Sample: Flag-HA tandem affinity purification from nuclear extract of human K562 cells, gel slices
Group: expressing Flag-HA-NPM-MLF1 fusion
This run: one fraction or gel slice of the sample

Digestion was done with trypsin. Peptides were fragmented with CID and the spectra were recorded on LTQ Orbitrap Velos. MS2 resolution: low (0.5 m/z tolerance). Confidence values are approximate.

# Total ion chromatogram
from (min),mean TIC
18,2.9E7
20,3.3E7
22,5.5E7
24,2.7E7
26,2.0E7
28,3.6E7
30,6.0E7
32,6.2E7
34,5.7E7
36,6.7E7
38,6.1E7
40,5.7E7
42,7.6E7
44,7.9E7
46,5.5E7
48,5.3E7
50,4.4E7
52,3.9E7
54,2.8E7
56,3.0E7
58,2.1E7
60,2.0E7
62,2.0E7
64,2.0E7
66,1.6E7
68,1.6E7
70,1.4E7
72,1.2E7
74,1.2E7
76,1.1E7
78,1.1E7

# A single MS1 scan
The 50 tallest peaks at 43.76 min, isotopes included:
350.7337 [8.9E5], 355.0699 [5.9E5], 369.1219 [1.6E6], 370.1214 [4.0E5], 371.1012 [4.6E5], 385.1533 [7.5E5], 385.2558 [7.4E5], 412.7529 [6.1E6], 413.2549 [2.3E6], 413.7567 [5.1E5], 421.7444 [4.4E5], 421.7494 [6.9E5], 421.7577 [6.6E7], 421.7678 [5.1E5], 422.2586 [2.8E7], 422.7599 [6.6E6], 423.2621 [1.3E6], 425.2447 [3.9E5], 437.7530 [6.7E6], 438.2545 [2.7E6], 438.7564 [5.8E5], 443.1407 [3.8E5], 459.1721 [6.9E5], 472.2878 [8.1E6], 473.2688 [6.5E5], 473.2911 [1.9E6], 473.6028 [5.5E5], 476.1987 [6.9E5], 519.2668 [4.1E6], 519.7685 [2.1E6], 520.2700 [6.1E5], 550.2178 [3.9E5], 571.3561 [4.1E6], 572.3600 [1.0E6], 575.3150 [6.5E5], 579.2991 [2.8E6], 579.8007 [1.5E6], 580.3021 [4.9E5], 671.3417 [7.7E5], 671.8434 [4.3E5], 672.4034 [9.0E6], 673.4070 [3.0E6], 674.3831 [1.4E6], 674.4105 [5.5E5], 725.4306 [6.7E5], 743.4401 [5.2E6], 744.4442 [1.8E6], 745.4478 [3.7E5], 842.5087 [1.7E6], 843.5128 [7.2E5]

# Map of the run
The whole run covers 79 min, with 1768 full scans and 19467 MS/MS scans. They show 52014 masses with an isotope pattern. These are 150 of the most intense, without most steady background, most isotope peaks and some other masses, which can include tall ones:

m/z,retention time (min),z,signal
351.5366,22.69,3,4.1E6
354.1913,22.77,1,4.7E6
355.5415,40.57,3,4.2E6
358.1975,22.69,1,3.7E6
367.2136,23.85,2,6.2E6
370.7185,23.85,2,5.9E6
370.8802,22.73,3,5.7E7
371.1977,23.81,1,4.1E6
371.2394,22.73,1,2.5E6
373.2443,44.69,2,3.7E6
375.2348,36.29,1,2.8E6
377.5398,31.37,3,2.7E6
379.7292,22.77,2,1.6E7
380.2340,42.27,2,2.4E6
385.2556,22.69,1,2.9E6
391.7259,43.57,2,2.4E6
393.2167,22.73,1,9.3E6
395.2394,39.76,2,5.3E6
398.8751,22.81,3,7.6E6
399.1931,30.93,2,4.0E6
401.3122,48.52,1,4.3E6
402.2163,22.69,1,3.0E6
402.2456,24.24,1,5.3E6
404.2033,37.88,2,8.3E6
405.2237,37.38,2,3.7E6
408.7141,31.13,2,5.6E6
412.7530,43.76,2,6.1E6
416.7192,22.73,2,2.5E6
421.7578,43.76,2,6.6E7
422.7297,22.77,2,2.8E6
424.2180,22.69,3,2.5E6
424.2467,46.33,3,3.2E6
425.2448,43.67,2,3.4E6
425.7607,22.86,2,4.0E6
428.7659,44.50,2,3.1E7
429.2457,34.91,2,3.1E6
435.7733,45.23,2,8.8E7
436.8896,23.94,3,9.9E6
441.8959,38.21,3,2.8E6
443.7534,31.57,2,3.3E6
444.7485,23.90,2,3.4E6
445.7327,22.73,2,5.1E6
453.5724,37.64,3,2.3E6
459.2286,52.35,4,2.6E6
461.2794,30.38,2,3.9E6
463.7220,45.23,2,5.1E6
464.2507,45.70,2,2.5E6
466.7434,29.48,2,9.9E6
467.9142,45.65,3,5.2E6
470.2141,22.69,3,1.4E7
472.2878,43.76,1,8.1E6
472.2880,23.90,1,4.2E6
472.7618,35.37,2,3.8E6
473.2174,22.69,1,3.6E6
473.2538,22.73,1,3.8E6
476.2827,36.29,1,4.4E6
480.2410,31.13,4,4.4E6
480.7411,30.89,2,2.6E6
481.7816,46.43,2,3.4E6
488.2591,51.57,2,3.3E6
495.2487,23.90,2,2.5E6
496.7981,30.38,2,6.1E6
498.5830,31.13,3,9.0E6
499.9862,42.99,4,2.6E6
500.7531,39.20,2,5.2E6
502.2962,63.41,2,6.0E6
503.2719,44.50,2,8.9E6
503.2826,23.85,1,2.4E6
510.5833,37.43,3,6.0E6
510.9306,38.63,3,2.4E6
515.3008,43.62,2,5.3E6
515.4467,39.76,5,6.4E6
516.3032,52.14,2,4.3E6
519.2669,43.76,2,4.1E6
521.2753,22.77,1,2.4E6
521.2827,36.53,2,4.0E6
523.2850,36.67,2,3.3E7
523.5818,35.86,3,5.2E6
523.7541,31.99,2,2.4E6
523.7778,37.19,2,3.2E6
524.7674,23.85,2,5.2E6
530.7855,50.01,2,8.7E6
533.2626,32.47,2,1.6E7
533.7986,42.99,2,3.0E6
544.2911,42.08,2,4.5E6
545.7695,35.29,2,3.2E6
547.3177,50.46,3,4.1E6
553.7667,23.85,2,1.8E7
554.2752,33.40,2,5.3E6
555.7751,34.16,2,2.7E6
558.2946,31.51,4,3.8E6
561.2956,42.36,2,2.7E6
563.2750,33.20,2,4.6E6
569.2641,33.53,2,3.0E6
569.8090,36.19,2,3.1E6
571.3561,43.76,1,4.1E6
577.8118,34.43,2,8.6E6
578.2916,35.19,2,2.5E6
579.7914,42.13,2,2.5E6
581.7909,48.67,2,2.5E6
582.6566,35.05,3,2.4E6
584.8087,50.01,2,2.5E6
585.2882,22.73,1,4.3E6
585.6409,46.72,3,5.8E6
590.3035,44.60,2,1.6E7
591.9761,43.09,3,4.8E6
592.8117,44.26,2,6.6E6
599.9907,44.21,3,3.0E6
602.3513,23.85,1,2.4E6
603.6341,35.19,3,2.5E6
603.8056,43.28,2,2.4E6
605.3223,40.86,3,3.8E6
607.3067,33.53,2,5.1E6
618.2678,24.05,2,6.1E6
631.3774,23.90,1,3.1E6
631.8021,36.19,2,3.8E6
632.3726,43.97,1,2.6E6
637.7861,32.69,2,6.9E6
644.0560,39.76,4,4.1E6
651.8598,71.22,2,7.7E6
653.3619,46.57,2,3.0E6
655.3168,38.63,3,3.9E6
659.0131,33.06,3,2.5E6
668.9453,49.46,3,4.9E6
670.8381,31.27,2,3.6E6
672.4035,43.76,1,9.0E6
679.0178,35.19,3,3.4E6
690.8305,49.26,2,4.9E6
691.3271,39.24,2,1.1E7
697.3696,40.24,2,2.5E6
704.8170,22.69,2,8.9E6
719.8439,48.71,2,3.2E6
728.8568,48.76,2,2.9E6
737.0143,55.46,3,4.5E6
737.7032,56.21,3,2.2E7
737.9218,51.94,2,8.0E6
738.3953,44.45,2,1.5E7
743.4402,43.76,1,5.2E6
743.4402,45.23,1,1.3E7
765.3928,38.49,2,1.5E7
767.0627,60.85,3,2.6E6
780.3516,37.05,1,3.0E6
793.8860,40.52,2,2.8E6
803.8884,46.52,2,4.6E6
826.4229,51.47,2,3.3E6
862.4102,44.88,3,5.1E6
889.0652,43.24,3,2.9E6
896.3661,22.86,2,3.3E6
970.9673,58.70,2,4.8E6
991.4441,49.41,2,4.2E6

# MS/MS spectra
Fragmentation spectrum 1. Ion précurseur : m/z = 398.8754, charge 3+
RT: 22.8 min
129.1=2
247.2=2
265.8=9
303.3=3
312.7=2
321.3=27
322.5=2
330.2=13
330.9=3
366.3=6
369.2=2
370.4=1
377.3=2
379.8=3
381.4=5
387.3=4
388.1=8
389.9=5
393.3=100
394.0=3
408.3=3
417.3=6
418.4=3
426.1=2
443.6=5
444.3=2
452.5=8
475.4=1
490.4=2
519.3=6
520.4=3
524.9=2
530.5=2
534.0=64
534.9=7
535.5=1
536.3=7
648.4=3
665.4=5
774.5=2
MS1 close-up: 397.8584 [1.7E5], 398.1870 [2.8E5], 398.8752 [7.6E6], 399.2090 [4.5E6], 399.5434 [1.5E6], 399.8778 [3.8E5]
Peptide: KYEDEINKR
Reliability: almost certain
Lower-ranked matches: none
Annotation:
265.8: y4++
303.3: y2
321.3: y5-H2O++
330.2: y5++
388.1: y6++
389.9: b6++
417.3: y3
452.5: y7++
519.3: b4-NH3
520.4: b4-NH3 13C
530.5: y4
534.0: y8++
536.3: b4
665.4: b5
774.5: y6

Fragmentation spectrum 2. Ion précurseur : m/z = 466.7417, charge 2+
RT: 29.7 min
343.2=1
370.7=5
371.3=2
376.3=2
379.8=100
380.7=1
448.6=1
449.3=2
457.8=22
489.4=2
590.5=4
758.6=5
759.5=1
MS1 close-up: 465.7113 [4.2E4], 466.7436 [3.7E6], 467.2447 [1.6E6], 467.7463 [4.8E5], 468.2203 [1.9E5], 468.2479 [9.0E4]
Peptide: SSPATLNSR
Reliability: almost certain
Lower-ranked matches: none
Annotation:
376.3: y3
379.8: y7++
457.8: precursor-H2O++
489.4: y4
590.5: y5

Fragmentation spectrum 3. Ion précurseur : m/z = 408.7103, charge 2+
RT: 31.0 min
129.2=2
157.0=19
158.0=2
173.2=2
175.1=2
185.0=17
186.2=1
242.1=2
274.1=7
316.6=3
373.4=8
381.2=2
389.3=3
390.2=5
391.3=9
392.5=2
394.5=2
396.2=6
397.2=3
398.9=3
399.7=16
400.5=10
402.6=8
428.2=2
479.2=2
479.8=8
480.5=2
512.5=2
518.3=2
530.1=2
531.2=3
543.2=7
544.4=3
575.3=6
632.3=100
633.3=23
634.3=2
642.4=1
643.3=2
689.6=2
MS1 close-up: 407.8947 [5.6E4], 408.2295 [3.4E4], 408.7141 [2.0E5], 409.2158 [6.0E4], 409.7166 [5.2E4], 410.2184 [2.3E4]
Peptide: ALGGEDVR
Reliability: almost certain
Lower-ranked matches: none
Annotation:
157.0: a2 or y1-H2O
175.1: y1
185.0: b2
274.1: y2
373.4: y7++
389.3: y3
399.7: precursor-H2O++
518.3: y4
543.2: b6
544.4: b6 13C
575.3: y5
632.3: y6
633.3: y6 13C

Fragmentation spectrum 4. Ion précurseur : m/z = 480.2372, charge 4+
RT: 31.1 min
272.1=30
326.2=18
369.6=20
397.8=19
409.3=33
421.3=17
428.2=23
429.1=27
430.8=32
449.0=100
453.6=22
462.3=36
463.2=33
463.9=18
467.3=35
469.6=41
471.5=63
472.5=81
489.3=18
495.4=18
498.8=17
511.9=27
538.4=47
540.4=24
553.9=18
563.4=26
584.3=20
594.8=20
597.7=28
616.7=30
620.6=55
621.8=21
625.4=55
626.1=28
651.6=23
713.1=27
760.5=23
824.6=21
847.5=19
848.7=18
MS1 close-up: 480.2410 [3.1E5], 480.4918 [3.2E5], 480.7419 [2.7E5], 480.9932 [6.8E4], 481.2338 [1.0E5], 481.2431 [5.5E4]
Peptide: KTHQPSDEVGTSIEHPR
Reliability: almost certain
Lower-ranked matches: none
Annotation:
272.1: y2
326.2: y5++
397.8: b7++
409.3: y3
449.0: y8++
462.3: b8++
495.4: b4
511.9: b9++
538.4: y4
540.4: b10++
597.7: y16+++
620.6: y11++

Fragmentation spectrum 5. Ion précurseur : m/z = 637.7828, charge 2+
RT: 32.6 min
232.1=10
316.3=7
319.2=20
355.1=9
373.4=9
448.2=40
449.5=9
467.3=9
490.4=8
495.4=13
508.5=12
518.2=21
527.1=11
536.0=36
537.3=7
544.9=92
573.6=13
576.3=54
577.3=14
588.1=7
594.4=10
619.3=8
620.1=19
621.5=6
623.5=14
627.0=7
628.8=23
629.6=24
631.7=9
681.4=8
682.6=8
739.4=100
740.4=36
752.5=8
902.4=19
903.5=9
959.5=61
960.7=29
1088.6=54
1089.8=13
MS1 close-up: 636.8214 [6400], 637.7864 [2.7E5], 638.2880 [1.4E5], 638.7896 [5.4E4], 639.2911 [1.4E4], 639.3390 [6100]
Peptide: SVEGYYQESGR
Reliability: almost certain
Lower-ranked matches: none
Annotation:
232.1: y2
316.3: b3
319.2: y3
355.1: b4-H2O
373.4: b4
448.2: y4
518.2: b5-H2O
536.0: y9-H2O++
544.9: y9++
576.3: y5
577.3: y5 13C
594.4: y10++
628.8: precursor-H2O++
681.4: b6-H2O
739.4: y6
740.4: y6 13C
902.4: y7
903.5: y7 13C
959.5: y8
960.7: y8 13C
1088.6: y9
1089.8: y9 13C

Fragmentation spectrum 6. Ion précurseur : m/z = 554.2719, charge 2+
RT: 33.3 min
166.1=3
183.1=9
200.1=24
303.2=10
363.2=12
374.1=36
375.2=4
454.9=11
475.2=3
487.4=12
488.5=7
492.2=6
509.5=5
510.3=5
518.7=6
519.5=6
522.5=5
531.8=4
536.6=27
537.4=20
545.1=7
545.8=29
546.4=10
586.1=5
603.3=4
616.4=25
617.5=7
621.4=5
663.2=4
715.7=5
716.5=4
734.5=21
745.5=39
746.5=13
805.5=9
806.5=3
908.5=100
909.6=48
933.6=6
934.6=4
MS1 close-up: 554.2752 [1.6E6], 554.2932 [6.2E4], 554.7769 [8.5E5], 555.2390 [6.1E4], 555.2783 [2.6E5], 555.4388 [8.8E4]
Peptide: AQYEEIAQR
Reliability: almost certain
Lower-ranked matches: none
Annotation:
183.1: b2-NH3
200.1: b2
303.2: y2
363.2: b3
374.1: y3
375.2: y3 13C
454.9: y7++
475.2: b4-NH3
487.4: y4
492.2: b4
603.3: b5-H2O
616.4: y5
617.5: y5 13C
621.4: b5
734.5: b6
745.5: y6
746.5: y6 13C
805.5: b7
806.5: b7 13C
908.5: y7
909.6: y7 13C
933.6: b8
934.6: b8 13C

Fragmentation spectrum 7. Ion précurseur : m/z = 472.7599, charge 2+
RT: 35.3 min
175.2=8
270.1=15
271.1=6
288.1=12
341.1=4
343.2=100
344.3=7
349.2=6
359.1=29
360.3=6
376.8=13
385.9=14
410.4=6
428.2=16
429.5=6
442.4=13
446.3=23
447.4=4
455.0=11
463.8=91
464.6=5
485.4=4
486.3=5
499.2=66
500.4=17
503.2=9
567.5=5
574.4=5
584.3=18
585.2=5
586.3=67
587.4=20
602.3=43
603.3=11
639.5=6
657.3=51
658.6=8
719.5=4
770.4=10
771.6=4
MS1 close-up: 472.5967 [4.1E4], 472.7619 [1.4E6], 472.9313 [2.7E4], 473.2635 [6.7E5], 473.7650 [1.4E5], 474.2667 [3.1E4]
Peptide: GDAVVGASLR
Reliability: almost certain
Lower-ranked matches: none
Annotation:
175.2: y1
288.1: y2
343.2: b4
446.3: y4
447.4: y4 13C
463.8: precursor-H2O++
485.4: y5-H2O
486.3: y5-NH3
499.2: b6
500.4: b6 13C
503.2: y5
602.3: y6
603.3: y6 13C
657.3: b8
770.4: b9
771.6: b9 13C

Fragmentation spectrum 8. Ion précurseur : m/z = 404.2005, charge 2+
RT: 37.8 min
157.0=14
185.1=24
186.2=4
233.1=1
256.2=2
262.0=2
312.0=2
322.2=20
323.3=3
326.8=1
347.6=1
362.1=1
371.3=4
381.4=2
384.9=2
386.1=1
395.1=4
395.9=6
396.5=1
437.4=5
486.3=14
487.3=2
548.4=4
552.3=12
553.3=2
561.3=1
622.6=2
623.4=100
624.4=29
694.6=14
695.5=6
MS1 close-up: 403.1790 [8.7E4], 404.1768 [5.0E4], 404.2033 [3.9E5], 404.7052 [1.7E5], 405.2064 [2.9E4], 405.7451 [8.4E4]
Peptide: LAADDFR
Reliability: almost certain
Lower-ranked matches: none
Annotation:
157.0: y1-H2O or a2
185.1: b2
322.2: y2
371.3: b4
437.4: y3
486.3: b5
487.3: b5 13C
552.3: y4
553.3: y4 13C
623.4: y5
624.4: y5 13C

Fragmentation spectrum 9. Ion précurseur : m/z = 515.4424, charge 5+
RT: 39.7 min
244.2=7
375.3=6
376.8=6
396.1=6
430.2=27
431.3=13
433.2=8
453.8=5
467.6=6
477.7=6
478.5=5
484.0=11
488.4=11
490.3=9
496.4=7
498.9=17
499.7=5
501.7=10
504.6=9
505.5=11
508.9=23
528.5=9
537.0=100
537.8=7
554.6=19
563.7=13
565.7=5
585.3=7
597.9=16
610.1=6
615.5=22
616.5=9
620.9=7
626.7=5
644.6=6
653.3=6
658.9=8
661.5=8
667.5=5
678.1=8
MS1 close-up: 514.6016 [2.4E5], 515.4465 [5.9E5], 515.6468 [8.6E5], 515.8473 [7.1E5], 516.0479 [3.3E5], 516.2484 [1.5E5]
Peptide: ADKDYHFKVDNDENEHQLSLR
Reliability: almost certain
Lower-ranked matches: none
Annotation:
375.3: y3
430.2: b4
488.4: y4
498.9: y8++
615.5: y15+++
620.9: y10++
667.5: b11++
678.1: y11++

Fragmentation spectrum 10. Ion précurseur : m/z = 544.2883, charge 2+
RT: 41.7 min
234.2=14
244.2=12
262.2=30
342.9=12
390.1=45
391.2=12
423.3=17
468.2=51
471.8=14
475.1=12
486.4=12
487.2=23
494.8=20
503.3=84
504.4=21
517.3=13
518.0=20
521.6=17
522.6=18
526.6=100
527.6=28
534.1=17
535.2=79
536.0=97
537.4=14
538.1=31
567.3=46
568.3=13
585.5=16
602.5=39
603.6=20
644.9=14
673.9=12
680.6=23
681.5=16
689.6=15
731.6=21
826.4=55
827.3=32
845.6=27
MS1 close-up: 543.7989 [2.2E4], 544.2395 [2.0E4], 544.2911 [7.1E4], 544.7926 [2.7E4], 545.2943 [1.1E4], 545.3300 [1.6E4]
Peptide: ELNEVLQSR
Reliability: almost certain
Lower-ranked matches: none
Annotation:
244.2: y2-H2O
262.2: y2
390.1: y3
391.2: y3 13C
423.3: y7++
468.2: b4-H2O
486.4: b4 or y4-NH3
503.3: y4
504.4: y4 13C
535.2: precursor-H2O++
567.3: b5-H2O
585.5: b5 or y5-NH3
602.5: y5
603.6: y5 13C
680.6: b6-H2O
731.6: y6
826.4: b7
827.3: b7 13C
845.6: y7

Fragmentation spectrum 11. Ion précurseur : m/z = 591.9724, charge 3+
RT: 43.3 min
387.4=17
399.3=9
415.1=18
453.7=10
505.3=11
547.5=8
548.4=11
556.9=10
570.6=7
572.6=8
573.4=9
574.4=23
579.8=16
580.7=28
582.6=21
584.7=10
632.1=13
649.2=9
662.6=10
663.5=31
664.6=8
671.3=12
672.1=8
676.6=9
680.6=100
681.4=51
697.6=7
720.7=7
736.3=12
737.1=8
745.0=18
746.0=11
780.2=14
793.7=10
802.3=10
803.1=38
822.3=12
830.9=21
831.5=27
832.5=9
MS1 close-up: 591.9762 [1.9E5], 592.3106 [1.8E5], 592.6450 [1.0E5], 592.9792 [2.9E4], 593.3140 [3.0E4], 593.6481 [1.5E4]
Peptide: IGDEPPKVFQASTQTR
Reliability: almost certain
Lower-ranked matches: none
Annotation:
415.1: b4
505.3: y4
547.5: b10-H2O++
574.4: y5-H2O or y10-H2O++
632.1: y11++
663.5: y6
664.6: y6 13C
680.6: y12++
745.0: y13++
830.9: y15++

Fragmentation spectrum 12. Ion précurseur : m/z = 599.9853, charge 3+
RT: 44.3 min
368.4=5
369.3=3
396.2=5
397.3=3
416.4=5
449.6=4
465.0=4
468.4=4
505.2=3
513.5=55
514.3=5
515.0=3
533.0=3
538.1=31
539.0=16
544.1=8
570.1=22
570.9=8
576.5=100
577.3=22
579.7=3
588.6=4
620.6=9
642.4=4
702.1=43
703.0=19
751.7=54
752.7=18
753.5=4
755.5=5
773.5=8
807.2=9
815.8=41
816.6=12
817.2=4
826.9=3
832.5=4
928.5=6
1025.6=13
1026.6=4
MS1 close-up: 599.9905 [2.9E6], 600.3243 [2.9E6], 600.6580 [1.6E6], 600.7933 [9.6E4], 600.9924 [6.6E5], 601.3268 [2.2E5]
Peptide: APQVYTIPPPKEQMAK
Reliability: almost certain
Lower-ranked matches: none
Annotation:
396.2: b4
416.4: y7++
465.0: y8++
513.5: y9++
533.0: b10++
570.1: y10++
576.5: y15+++
620.6: y11++
642.4: b6-H2O
702.1: y12++
751.7: y13++
755.5: b7-H2O
773.5: b7
815.8: y14++
928.5: y8
1025.6: y9
1026.6: y9 13C

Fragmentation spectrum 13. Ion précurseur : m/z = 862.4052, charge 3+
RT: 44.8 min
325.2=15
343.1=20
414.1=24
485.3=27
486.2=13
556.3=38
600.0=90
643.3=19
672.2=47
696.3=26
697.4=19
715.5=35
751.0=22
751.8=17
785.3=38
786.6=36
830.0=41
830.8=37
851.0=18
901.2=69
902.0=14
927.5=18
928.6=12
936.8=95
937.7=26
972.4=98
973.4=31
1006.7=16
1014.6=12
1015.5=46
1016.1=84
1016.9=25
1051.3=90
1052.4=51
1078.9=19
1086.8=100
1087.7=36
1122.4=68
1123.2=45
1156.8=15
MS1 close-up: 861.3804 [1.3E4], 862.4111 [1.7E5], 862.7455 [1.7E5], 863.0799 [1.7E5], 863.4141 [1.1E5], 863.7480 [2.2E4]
Peptide: (ac)-AASAAAASAAAASAASGSPGPGEGSAGGEKR
Reliability: highly likely
Lower-ranked matches: none
Annotation:
325.2: b4-H2O
343.1: b4
414.1: b5
485.3: b6
556.3: b7
600.0: y13++
643.3: b8
672.2: y15++
696.3: b9-H2O
715.5: y16++
751.0: y17++
785.3: b10
830.0: y19++
901.2: y21++
927.5: b12
928.6: b12 13C
936.8: y22++
972.4: y23++
1014.6: b13
1015.5: y24++
1051.3: y25++
1086.8: y26++
1122.4: y27++

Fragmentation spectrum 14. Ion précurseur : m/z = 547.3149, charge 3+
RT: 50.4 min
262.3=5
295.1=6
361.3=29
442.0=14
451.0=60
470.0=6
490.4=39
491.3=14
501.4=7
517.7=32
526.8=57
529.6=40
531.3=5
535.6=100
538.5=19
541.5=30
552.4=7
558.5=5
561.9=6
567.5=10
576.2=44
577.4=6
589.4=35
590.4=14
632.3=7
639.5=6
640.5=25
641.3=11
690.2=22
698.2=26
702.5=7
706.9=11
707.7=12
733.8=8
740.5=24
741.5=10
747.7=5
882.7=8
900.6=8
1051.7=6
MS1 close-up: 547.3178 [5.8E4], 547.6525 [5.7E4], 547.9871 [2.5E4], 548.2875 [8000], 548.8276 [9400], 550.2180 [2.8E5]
Peptide: KVPQVSTPTLVEVSR
Reliability: almost certain
Lower-ranked matches: none
Annotation:
262.3: y2
361.3: y3
442.0: y8-H2O++
451.0: y8++
470.0: b9++
490.4: y4
491.3: y4 13C
501.4: y9++
526.8: b10++
541.5: precursor-H2O+++
552.4: b5
576.2: b11++
589.4: y5
590.4: y5 13C
639.5: b6
640.5: b12++
690.2: b13++
698.2: y13-H2O++
702.5: y6
706.9: y13++
733.8: b14++
740.5: b7
741.5: b7 13C
747.7: y14-H2O++
882.7: y8-H2O
900.6: y8
1051.7: b10

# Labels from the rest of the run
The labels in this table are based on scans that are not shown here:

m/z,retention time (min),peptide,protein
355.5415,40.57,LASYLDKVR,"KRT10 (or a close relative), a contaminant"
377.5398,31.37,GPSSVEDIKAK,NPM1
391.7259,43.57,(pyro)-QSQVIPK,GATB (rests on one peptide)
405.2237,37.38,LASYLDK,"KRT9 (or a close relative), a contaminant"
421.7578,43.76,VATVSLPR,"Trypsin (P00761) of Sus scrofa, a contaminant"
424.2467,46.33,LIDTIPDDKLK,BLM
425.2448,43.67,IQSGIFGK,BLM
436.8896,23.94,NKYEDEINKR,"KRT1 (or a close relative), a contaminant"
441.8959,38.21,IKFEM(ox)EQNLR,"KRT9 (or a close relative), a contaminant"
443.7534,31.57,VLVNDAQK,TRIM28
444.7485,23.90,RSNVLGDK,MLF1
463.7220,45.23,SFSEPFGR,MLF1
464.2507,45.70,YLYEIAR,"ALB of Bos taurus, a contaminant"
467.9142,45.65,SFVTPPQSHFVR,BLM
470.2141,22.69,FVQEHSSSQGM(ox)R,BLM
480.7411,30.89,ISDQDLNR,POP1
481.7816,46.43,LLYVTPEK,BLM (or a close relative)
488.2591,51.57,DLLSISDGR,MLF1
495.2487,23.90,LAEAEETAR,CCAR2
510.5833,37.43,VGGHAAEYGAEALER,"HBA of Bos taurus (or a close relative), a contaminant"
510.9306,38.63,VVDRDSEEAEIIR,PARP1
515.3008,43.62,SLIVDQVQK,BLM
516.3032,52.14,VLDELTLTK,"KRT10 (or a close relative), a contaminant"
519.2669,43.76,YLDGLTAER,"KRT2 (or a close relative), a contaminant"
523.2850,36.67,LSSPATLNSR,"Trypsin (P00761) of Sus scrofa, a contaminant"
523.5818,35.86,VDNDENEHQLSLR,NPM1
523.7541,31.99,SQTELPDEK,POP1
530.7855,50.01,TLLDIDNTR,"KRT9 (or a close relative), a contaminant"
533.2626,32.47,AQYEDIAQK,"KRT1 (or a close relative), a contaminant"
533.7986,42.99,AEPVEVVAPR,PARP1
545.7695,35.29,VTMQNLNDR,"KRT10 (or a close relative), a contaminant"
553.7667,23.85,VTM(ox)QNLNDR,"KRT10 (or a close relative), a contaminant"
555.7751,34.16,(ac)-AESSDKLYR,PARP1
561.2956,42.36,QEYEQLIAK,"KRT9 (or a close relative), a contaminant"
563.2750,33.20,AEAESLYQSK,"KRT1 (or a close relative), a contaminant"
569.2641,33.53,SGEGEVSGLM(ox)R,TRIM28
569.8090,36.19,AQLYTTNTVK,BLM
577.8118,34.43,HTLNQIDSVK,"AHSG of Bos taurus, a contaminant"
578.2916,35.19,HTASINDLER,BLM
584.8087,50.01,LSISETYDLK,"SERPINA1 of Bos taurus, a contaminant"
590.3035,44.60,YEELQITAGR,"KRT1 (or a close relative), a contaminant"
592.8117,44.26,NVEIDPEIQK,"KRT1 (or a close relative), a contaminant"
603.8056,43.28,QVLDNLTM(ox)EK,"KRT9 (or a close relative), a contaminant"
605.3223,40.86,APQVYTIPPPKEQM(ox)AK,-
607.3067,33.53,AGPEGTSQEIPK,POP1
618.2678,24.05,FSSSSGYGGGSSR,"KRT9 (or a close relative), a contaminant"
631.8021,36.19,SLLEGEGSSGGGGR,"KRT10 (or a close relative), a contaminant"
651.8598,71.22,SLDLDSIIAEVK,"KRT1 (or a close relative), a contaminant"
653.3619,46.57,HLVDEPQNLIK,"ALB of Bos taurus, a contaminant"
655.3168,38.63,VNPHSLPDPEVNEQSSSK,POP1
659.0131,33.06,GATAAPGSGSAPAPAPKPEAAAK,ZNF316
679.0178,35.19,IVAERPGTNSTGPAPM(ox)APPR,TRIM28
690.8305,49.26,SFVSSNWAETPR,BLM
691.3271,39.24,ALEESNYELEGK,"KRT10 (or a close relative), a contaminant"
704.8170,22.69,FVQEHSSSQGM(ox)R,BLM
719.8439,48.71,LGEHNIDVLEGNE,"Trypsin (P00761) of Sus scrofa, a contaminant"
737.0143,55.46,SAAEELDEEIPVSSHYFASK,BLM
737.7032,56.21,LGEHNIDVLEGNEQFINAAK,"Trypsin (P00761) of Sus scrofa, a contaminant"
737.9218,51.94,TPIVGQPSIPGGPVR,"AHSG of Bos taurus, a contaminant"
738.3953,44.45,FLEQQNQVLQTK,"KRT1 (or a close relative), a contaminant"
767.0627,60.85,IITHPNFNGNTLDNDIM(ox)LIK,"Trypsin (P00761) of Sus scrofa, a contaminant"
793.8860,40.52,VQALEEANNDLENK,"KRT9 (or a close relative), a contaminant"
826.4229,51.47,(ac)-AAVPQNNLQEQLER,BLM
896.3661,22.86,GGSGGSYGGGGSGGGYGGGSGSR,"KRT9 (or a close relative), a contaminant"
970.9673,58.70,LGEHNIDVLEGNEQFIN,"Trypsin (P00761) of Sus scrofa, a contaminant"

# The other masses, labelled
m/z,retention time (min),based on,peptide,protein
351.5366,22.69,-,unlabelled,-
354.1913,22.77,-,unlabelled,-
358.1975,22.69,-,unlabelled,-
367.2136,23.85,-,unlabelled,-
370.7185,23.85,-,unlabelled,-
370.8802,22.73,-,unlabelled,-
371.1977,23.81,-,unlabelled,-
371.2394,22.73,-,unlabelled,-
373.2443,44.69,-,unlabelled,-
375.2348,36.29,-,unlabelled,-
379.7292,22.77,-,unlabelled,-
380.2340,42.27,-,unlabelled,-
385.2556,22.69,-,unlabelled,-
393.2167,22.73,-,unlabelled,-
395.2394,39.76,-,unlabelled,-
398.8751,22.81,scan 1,KYEDEINKR,"KRT1 (or a close relative), a contaminant"
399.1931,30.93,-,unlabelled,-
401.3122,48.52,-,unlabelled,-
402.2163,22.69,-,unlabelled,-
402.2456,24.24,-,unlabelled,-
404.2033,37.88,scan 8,LAADDFR,"KRT10 (or a close relative), a contaminant"
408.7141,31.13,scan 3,ALGGEDVR,"AHSG of Bos taurus, a contaminant"
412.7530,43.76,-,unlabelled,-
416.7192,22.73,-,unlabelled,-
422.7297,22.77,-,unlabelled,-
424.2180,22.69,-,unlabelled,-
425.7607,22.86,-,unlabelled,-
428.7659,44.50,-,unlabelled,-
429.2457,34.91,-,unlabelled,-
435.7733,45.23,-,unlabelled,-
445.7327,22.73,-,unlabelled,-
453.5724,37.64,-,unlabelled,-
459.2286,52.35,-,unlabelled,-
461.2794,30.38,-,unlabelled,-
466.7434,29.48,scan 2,SSPATLNSR,"Trypsin (P00761) of Sus scrofa, a contaminant"
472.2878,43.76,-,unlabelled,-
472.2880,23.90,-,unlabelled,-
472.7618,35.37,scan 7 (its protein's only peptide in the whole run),GDAVVGASLR,GHSR (rests on one peptide)
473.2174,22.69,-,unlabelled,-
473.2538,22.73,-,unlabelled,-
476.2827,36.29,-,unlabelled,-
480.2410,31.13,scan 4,KTHQPSDEVGTSIEHPR,POP1
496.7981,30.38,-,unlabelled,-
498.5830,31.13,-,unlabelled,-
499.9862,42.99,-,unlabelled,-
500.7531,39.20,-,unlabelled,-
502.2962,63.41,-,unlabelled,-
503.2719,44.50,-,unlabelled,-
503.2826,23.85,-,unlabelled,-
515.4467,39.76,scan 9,ADKDYHFKVDNDENEHQLSLR,NPM1
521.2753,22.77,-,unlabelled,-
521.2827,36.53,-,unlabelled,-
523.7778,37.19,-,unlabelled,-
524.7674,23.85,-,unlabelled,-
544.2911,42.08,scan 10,ELNEVLQSR,MDN1
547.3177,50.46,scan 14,KVPQVSTPTLVEVSR,"ALB of Bos taurus, a contaminant"
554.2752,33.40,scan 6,AQYEEIAQR,"KRT2 (or a close relative), a contaminant"
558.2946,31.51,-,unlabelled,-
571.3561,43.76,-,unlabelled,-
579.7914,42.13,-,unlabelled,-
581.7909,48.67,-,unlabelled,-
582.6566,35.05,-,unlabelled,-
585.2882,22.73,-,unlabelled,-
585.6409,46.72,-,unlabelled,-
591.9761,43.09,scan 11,IGDEPPKVFQASTQTR,MLF1
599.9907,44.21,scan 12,APQVYTIPPPKEQMAK,-
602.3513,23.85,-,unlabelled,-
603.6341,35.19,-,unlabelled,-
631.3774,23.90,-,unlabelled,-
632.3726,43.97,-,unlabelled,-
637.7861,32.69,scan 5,SVEGYYQESGR,BLM
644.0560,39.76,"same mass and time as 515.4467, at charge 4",ADKDYHFKVDNDENEHQLSLR,NPM1
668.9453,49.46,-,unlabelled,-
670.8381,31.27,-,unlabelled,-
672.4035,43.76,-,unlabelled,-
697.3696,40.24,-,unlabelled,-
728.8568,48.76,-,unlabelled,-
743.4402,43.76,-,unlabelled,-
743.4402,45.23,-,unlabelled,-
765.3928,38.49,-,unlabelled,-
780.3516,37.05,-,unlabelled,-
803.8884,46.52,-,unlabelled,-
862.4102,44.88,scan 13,(ac)-AASAAAASAAAASAASGSPGPGEGSAGGEKR,TRIM28
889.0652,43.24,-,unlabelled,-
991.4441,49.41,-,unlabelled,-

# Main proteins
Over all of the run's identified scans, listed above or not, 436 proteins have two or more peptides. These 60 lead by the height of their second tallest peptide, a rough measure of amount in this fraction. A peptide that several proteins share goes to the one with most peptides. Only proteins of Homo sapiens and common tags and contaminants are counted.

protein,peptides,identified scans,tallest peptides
"Trypsin (P00761, Sus scrofa), a common contaminant",21,46,6.6E7 3.3E7 2.2E7
"Keratin, type II cytoskeletal 1 (KRT1, P04264), a common contaminant",77,132,1.7E7 1.6E7 1.6E7
"Keratin, type I cytoskeletal 10 (KRT10, P13645), a common contaminant",36,54,1.8E7 1.1E7 8.3E6
"Keratin, type I cytoskeletal 9 (KRT9, P35527), a common contaminant",50,74,9.4E6 8.7E6 7.1E6
"Alpha-2-HS-glycoprotein (AHSG, P12763, Bos taurus), a common contaminant",16,23,8.6E6 8.0E6 5.6E6
"RecQ-like DNA helicase BLM (BLM, P54132)",80,98,1.4E7 6.9E6 5.3E6
"Nucleophosmin (NPM1, P06748)",12,12,6.4E6 5.2E6 2.7E6
"Myeloid leukemia factor 1 (MLF1, P58340)",21,30,5.1E6 4.8E6 3.4E6
"Ribonucleases P/MRP protein subunit POP1 (POP1, Q99575)",40,53,5.1E6 4.4E6 3.9E6
"Keratin, type II cytoskeletal 2 epidermal (KRT2, P35908), a common contaminant",40,48,5.3E6 4.1E6 2.8E6
"Albumin (ALB, P02769, Bos taurus), a common contaminant",17,21,5.5E6 4.1E6 3.0E6
"Transcription intermediary factor 1-beta (TRIM28, Q13263)",35,64,5.1E6 3.4E6 3.3E6
"Heat shock cognate 71 kDa protein (HSPA8, P11142)",28,42,3.7E6 3.3E6 1.5E6
"Poly [ADP-ribose] polymerase 1 (PARP1, P09874)",45,59,3.2E6 3.0E6 2.7E6
"Hemoglobin subunit alpha (HBA, P01966, Bos taurus), a common contaminant",9,13,6.0E6 2.9E6 1.3E6
"Alpha-1-antiproteinase (SERPINA1, P34955, Bos taurus), a common contaminant",15,16,2.5E6 1.8E6 1.6E6
"Chromodomain-helicase-DNA-binding protein 7 (CHD7, Q9P2D1)",89,116,2.2E6 1.7E6 1.4E6
"Matrin-3 (MATR3, P43243)",27,32,1.9E6 1.7E6 1.7E6
"Nuclear mitotic apparatus protein 1 (NUMA1, Q14980)",93,118,2.0E6 1.6E6 1.4E6
"Proliferation marker protein Ki-67 (MKI67, P46013)",97,109,1.9E6 1.6E6 1.5E6
"Tubulin alpha-1B chain (TUBA1B, P68363) (or a close relative)",18,21,1.8E6 1.6E6 4.9E5
"Telomere-associated protein RIF1 (RIF1, Q5UIP0)",65,81,1.5E6 1.3E6 1.1E6
"Cell cycle and apoptosis regulator protein 2 (CCAR2, Q8N163)",23,31,2.5E6 1.3E6 1.1E6
"Rho guanine nucleotide exchange factor 2 (ARHGEF2, Q92974)",28,32,1.6E6 1.2E6 9.4E5
"Hemoglobin fetal subunit beta (P02081, Bos taurus), a common contaminant",8,8,2.2E6 1.2E6 1.1E6
"Protein Wiz (WIZ, O95785)",31,36,1.3E6 1.0E6 7.1E5
"PR domain zinc finger protein 10 (PRDM10, Q9NQV6)",18,18,1.5E6 1.0E6 9.0E5
"Zinc finger protein 316 (ZNF316, A6NFI3)",15,15,2.5E6 1.0E6 5.7E5
"Keratin, type I cytoskeletal 16 (KRT16, P08779), a common contaminant",13,13,1.7E6 1.0E6 3.4E5
"BCL-6 corepressor (BCOR, Q6W2J9)",40,43,1.6E6 9.6E5 7.0E5
"Histone-lysine N-methyltransferase EHMT1 (EHMT1, Q9H9B1)",13,17,1.7E6 9.4E5 6.5E5
"Zinc finger protein 148 (ZNF148, Q9UQR1)",29,43,1.5E6 8.6E5 5.1E5
"Histone-lysine N-methyltransferase SETD2 (SETD2, Q9BYW2)",37,39,8.9E5 8.6E5 8.2E5
"Zinc finger protein 574 (ZNF574, Q6ZN55)",20,25,9.7E5 8.4E5 7.7E5
"Keratin, type II cytoskeletal 5 (KRT5, P13647), a common contaminant",17,20,1.3E6 8.4E5 8.2E5
"Histone lysine demethylase PHF8 (PHF8, Q9UPP1)",17,21,9.1E5 8.2E5 6.5E5
"Nucleolar protein 14 (NOP14, P78316)",20,25,1.5E6 7.6E5 5.8E5
"Heat shock 70 kDa protein 1A (HSPA1A, P0DMV8)",24,30,1.7E6 7.5E5 6.2E5
"Nucleolar GTP-binding protein 2 (GNL2, Q13823)",21,22,8.5E5 7.5E5 5.2E5
"MAX gene-associated protein (MGA, Q8IWI9)",66,77,8.4E5 7.2E5 7.0E5
"General transcription factor 3C polypeptide 2 (GTF3C2, Q8WUA4)",18,23,7.1E5 7.0E5 3.6E5
"RE1-silencing transcription factor (REST, Q13127)",9,11,8.1E5 7.0E5 4.5E5
"E3 ubiquitin-protein ligase UBR5 (UBR5, O95071)",65,75,9.5E5 6.7E5 6.2E5
"Keratin, type II cuticular Hb6 (KRT86, O43790) (or a close relative), a common contaminant",11,11,7.4E5 6.7E5 6.0E5
"SURP and G-patch domain-containing protein 2 (SUGP2, Q8IX01)",29,32,1.4E6 6.5E5 5.1E5
"Zinc finger E-box-binding homeobox 2 (ZEB2, O60315)",16,16,9.0E5 6.3E5 3.0E5
"DNA-binding protein SATB2 (SATB2, Q9UPW6)",19,21,6.4E5 6.2E5 4.7E5
"Histone-lysine N-methyltransferase EHMT2 (EHMT2, Q96KQ7)",16,18,6.4E5 6.1E5 3.6E5
"Holliday junction recognition protein (HJURP, Q8NCD3)",11,13,9.2E5 5.9E5 3.9E5
"Transcription factor E2F7 (E2F7, Q96AV8)",21,25,6.3E5 5.8E5 4.2E5
"Zinc finger protein 281 (ZNF281, Q9Y2X9)",18,20,6.8E5 5.7E5 5.2E5
"Wings apart-like protein homolog (WAPL, Q7Z5K2)",13,14,8.0E5 5.6E5 4.4E5
"Histone H1.4 (H1-4, P10412) (or a close relative)",6,6,8.2E5 5.5E5 4.0E5
"General transcription factor 3C polypeptide 1 (GTF3C1, Q12789)",39,44,1.2E6 5.4E5 4.8E5
"Cell division cycle-associated protein 2 (CDCA2, Q69YH5)",20,25,7.8E5 5.4E5 4.5E5
"SWI/SNF-related matrix-associated actin-dependent regulator of chromatin subfamily A member 5 (SMARCA5, O60264)",28,31,1.0E6 5.2E5 3.9E5
"pre-rRNA 2'-O-ribose RNA methyltransferase FTSJ3 (FTSJ3, Q8IY81)",21,23,7.2E5 5.2E5 4.4E5
"RNA-binding protein 39 (RBM39, Q14498)",13,15,1.0E6 5.0E5 4.3E5
"Ribosomal biogenesis protein LAS1L (LAS1L, Q9Y4W2)",17,18,6.8E5 4.9E5 4.7E5
"PR domain zinc finger protein 15 (PRDM15, P57071)",16,16,8.9E5 4.9E5 4.7E5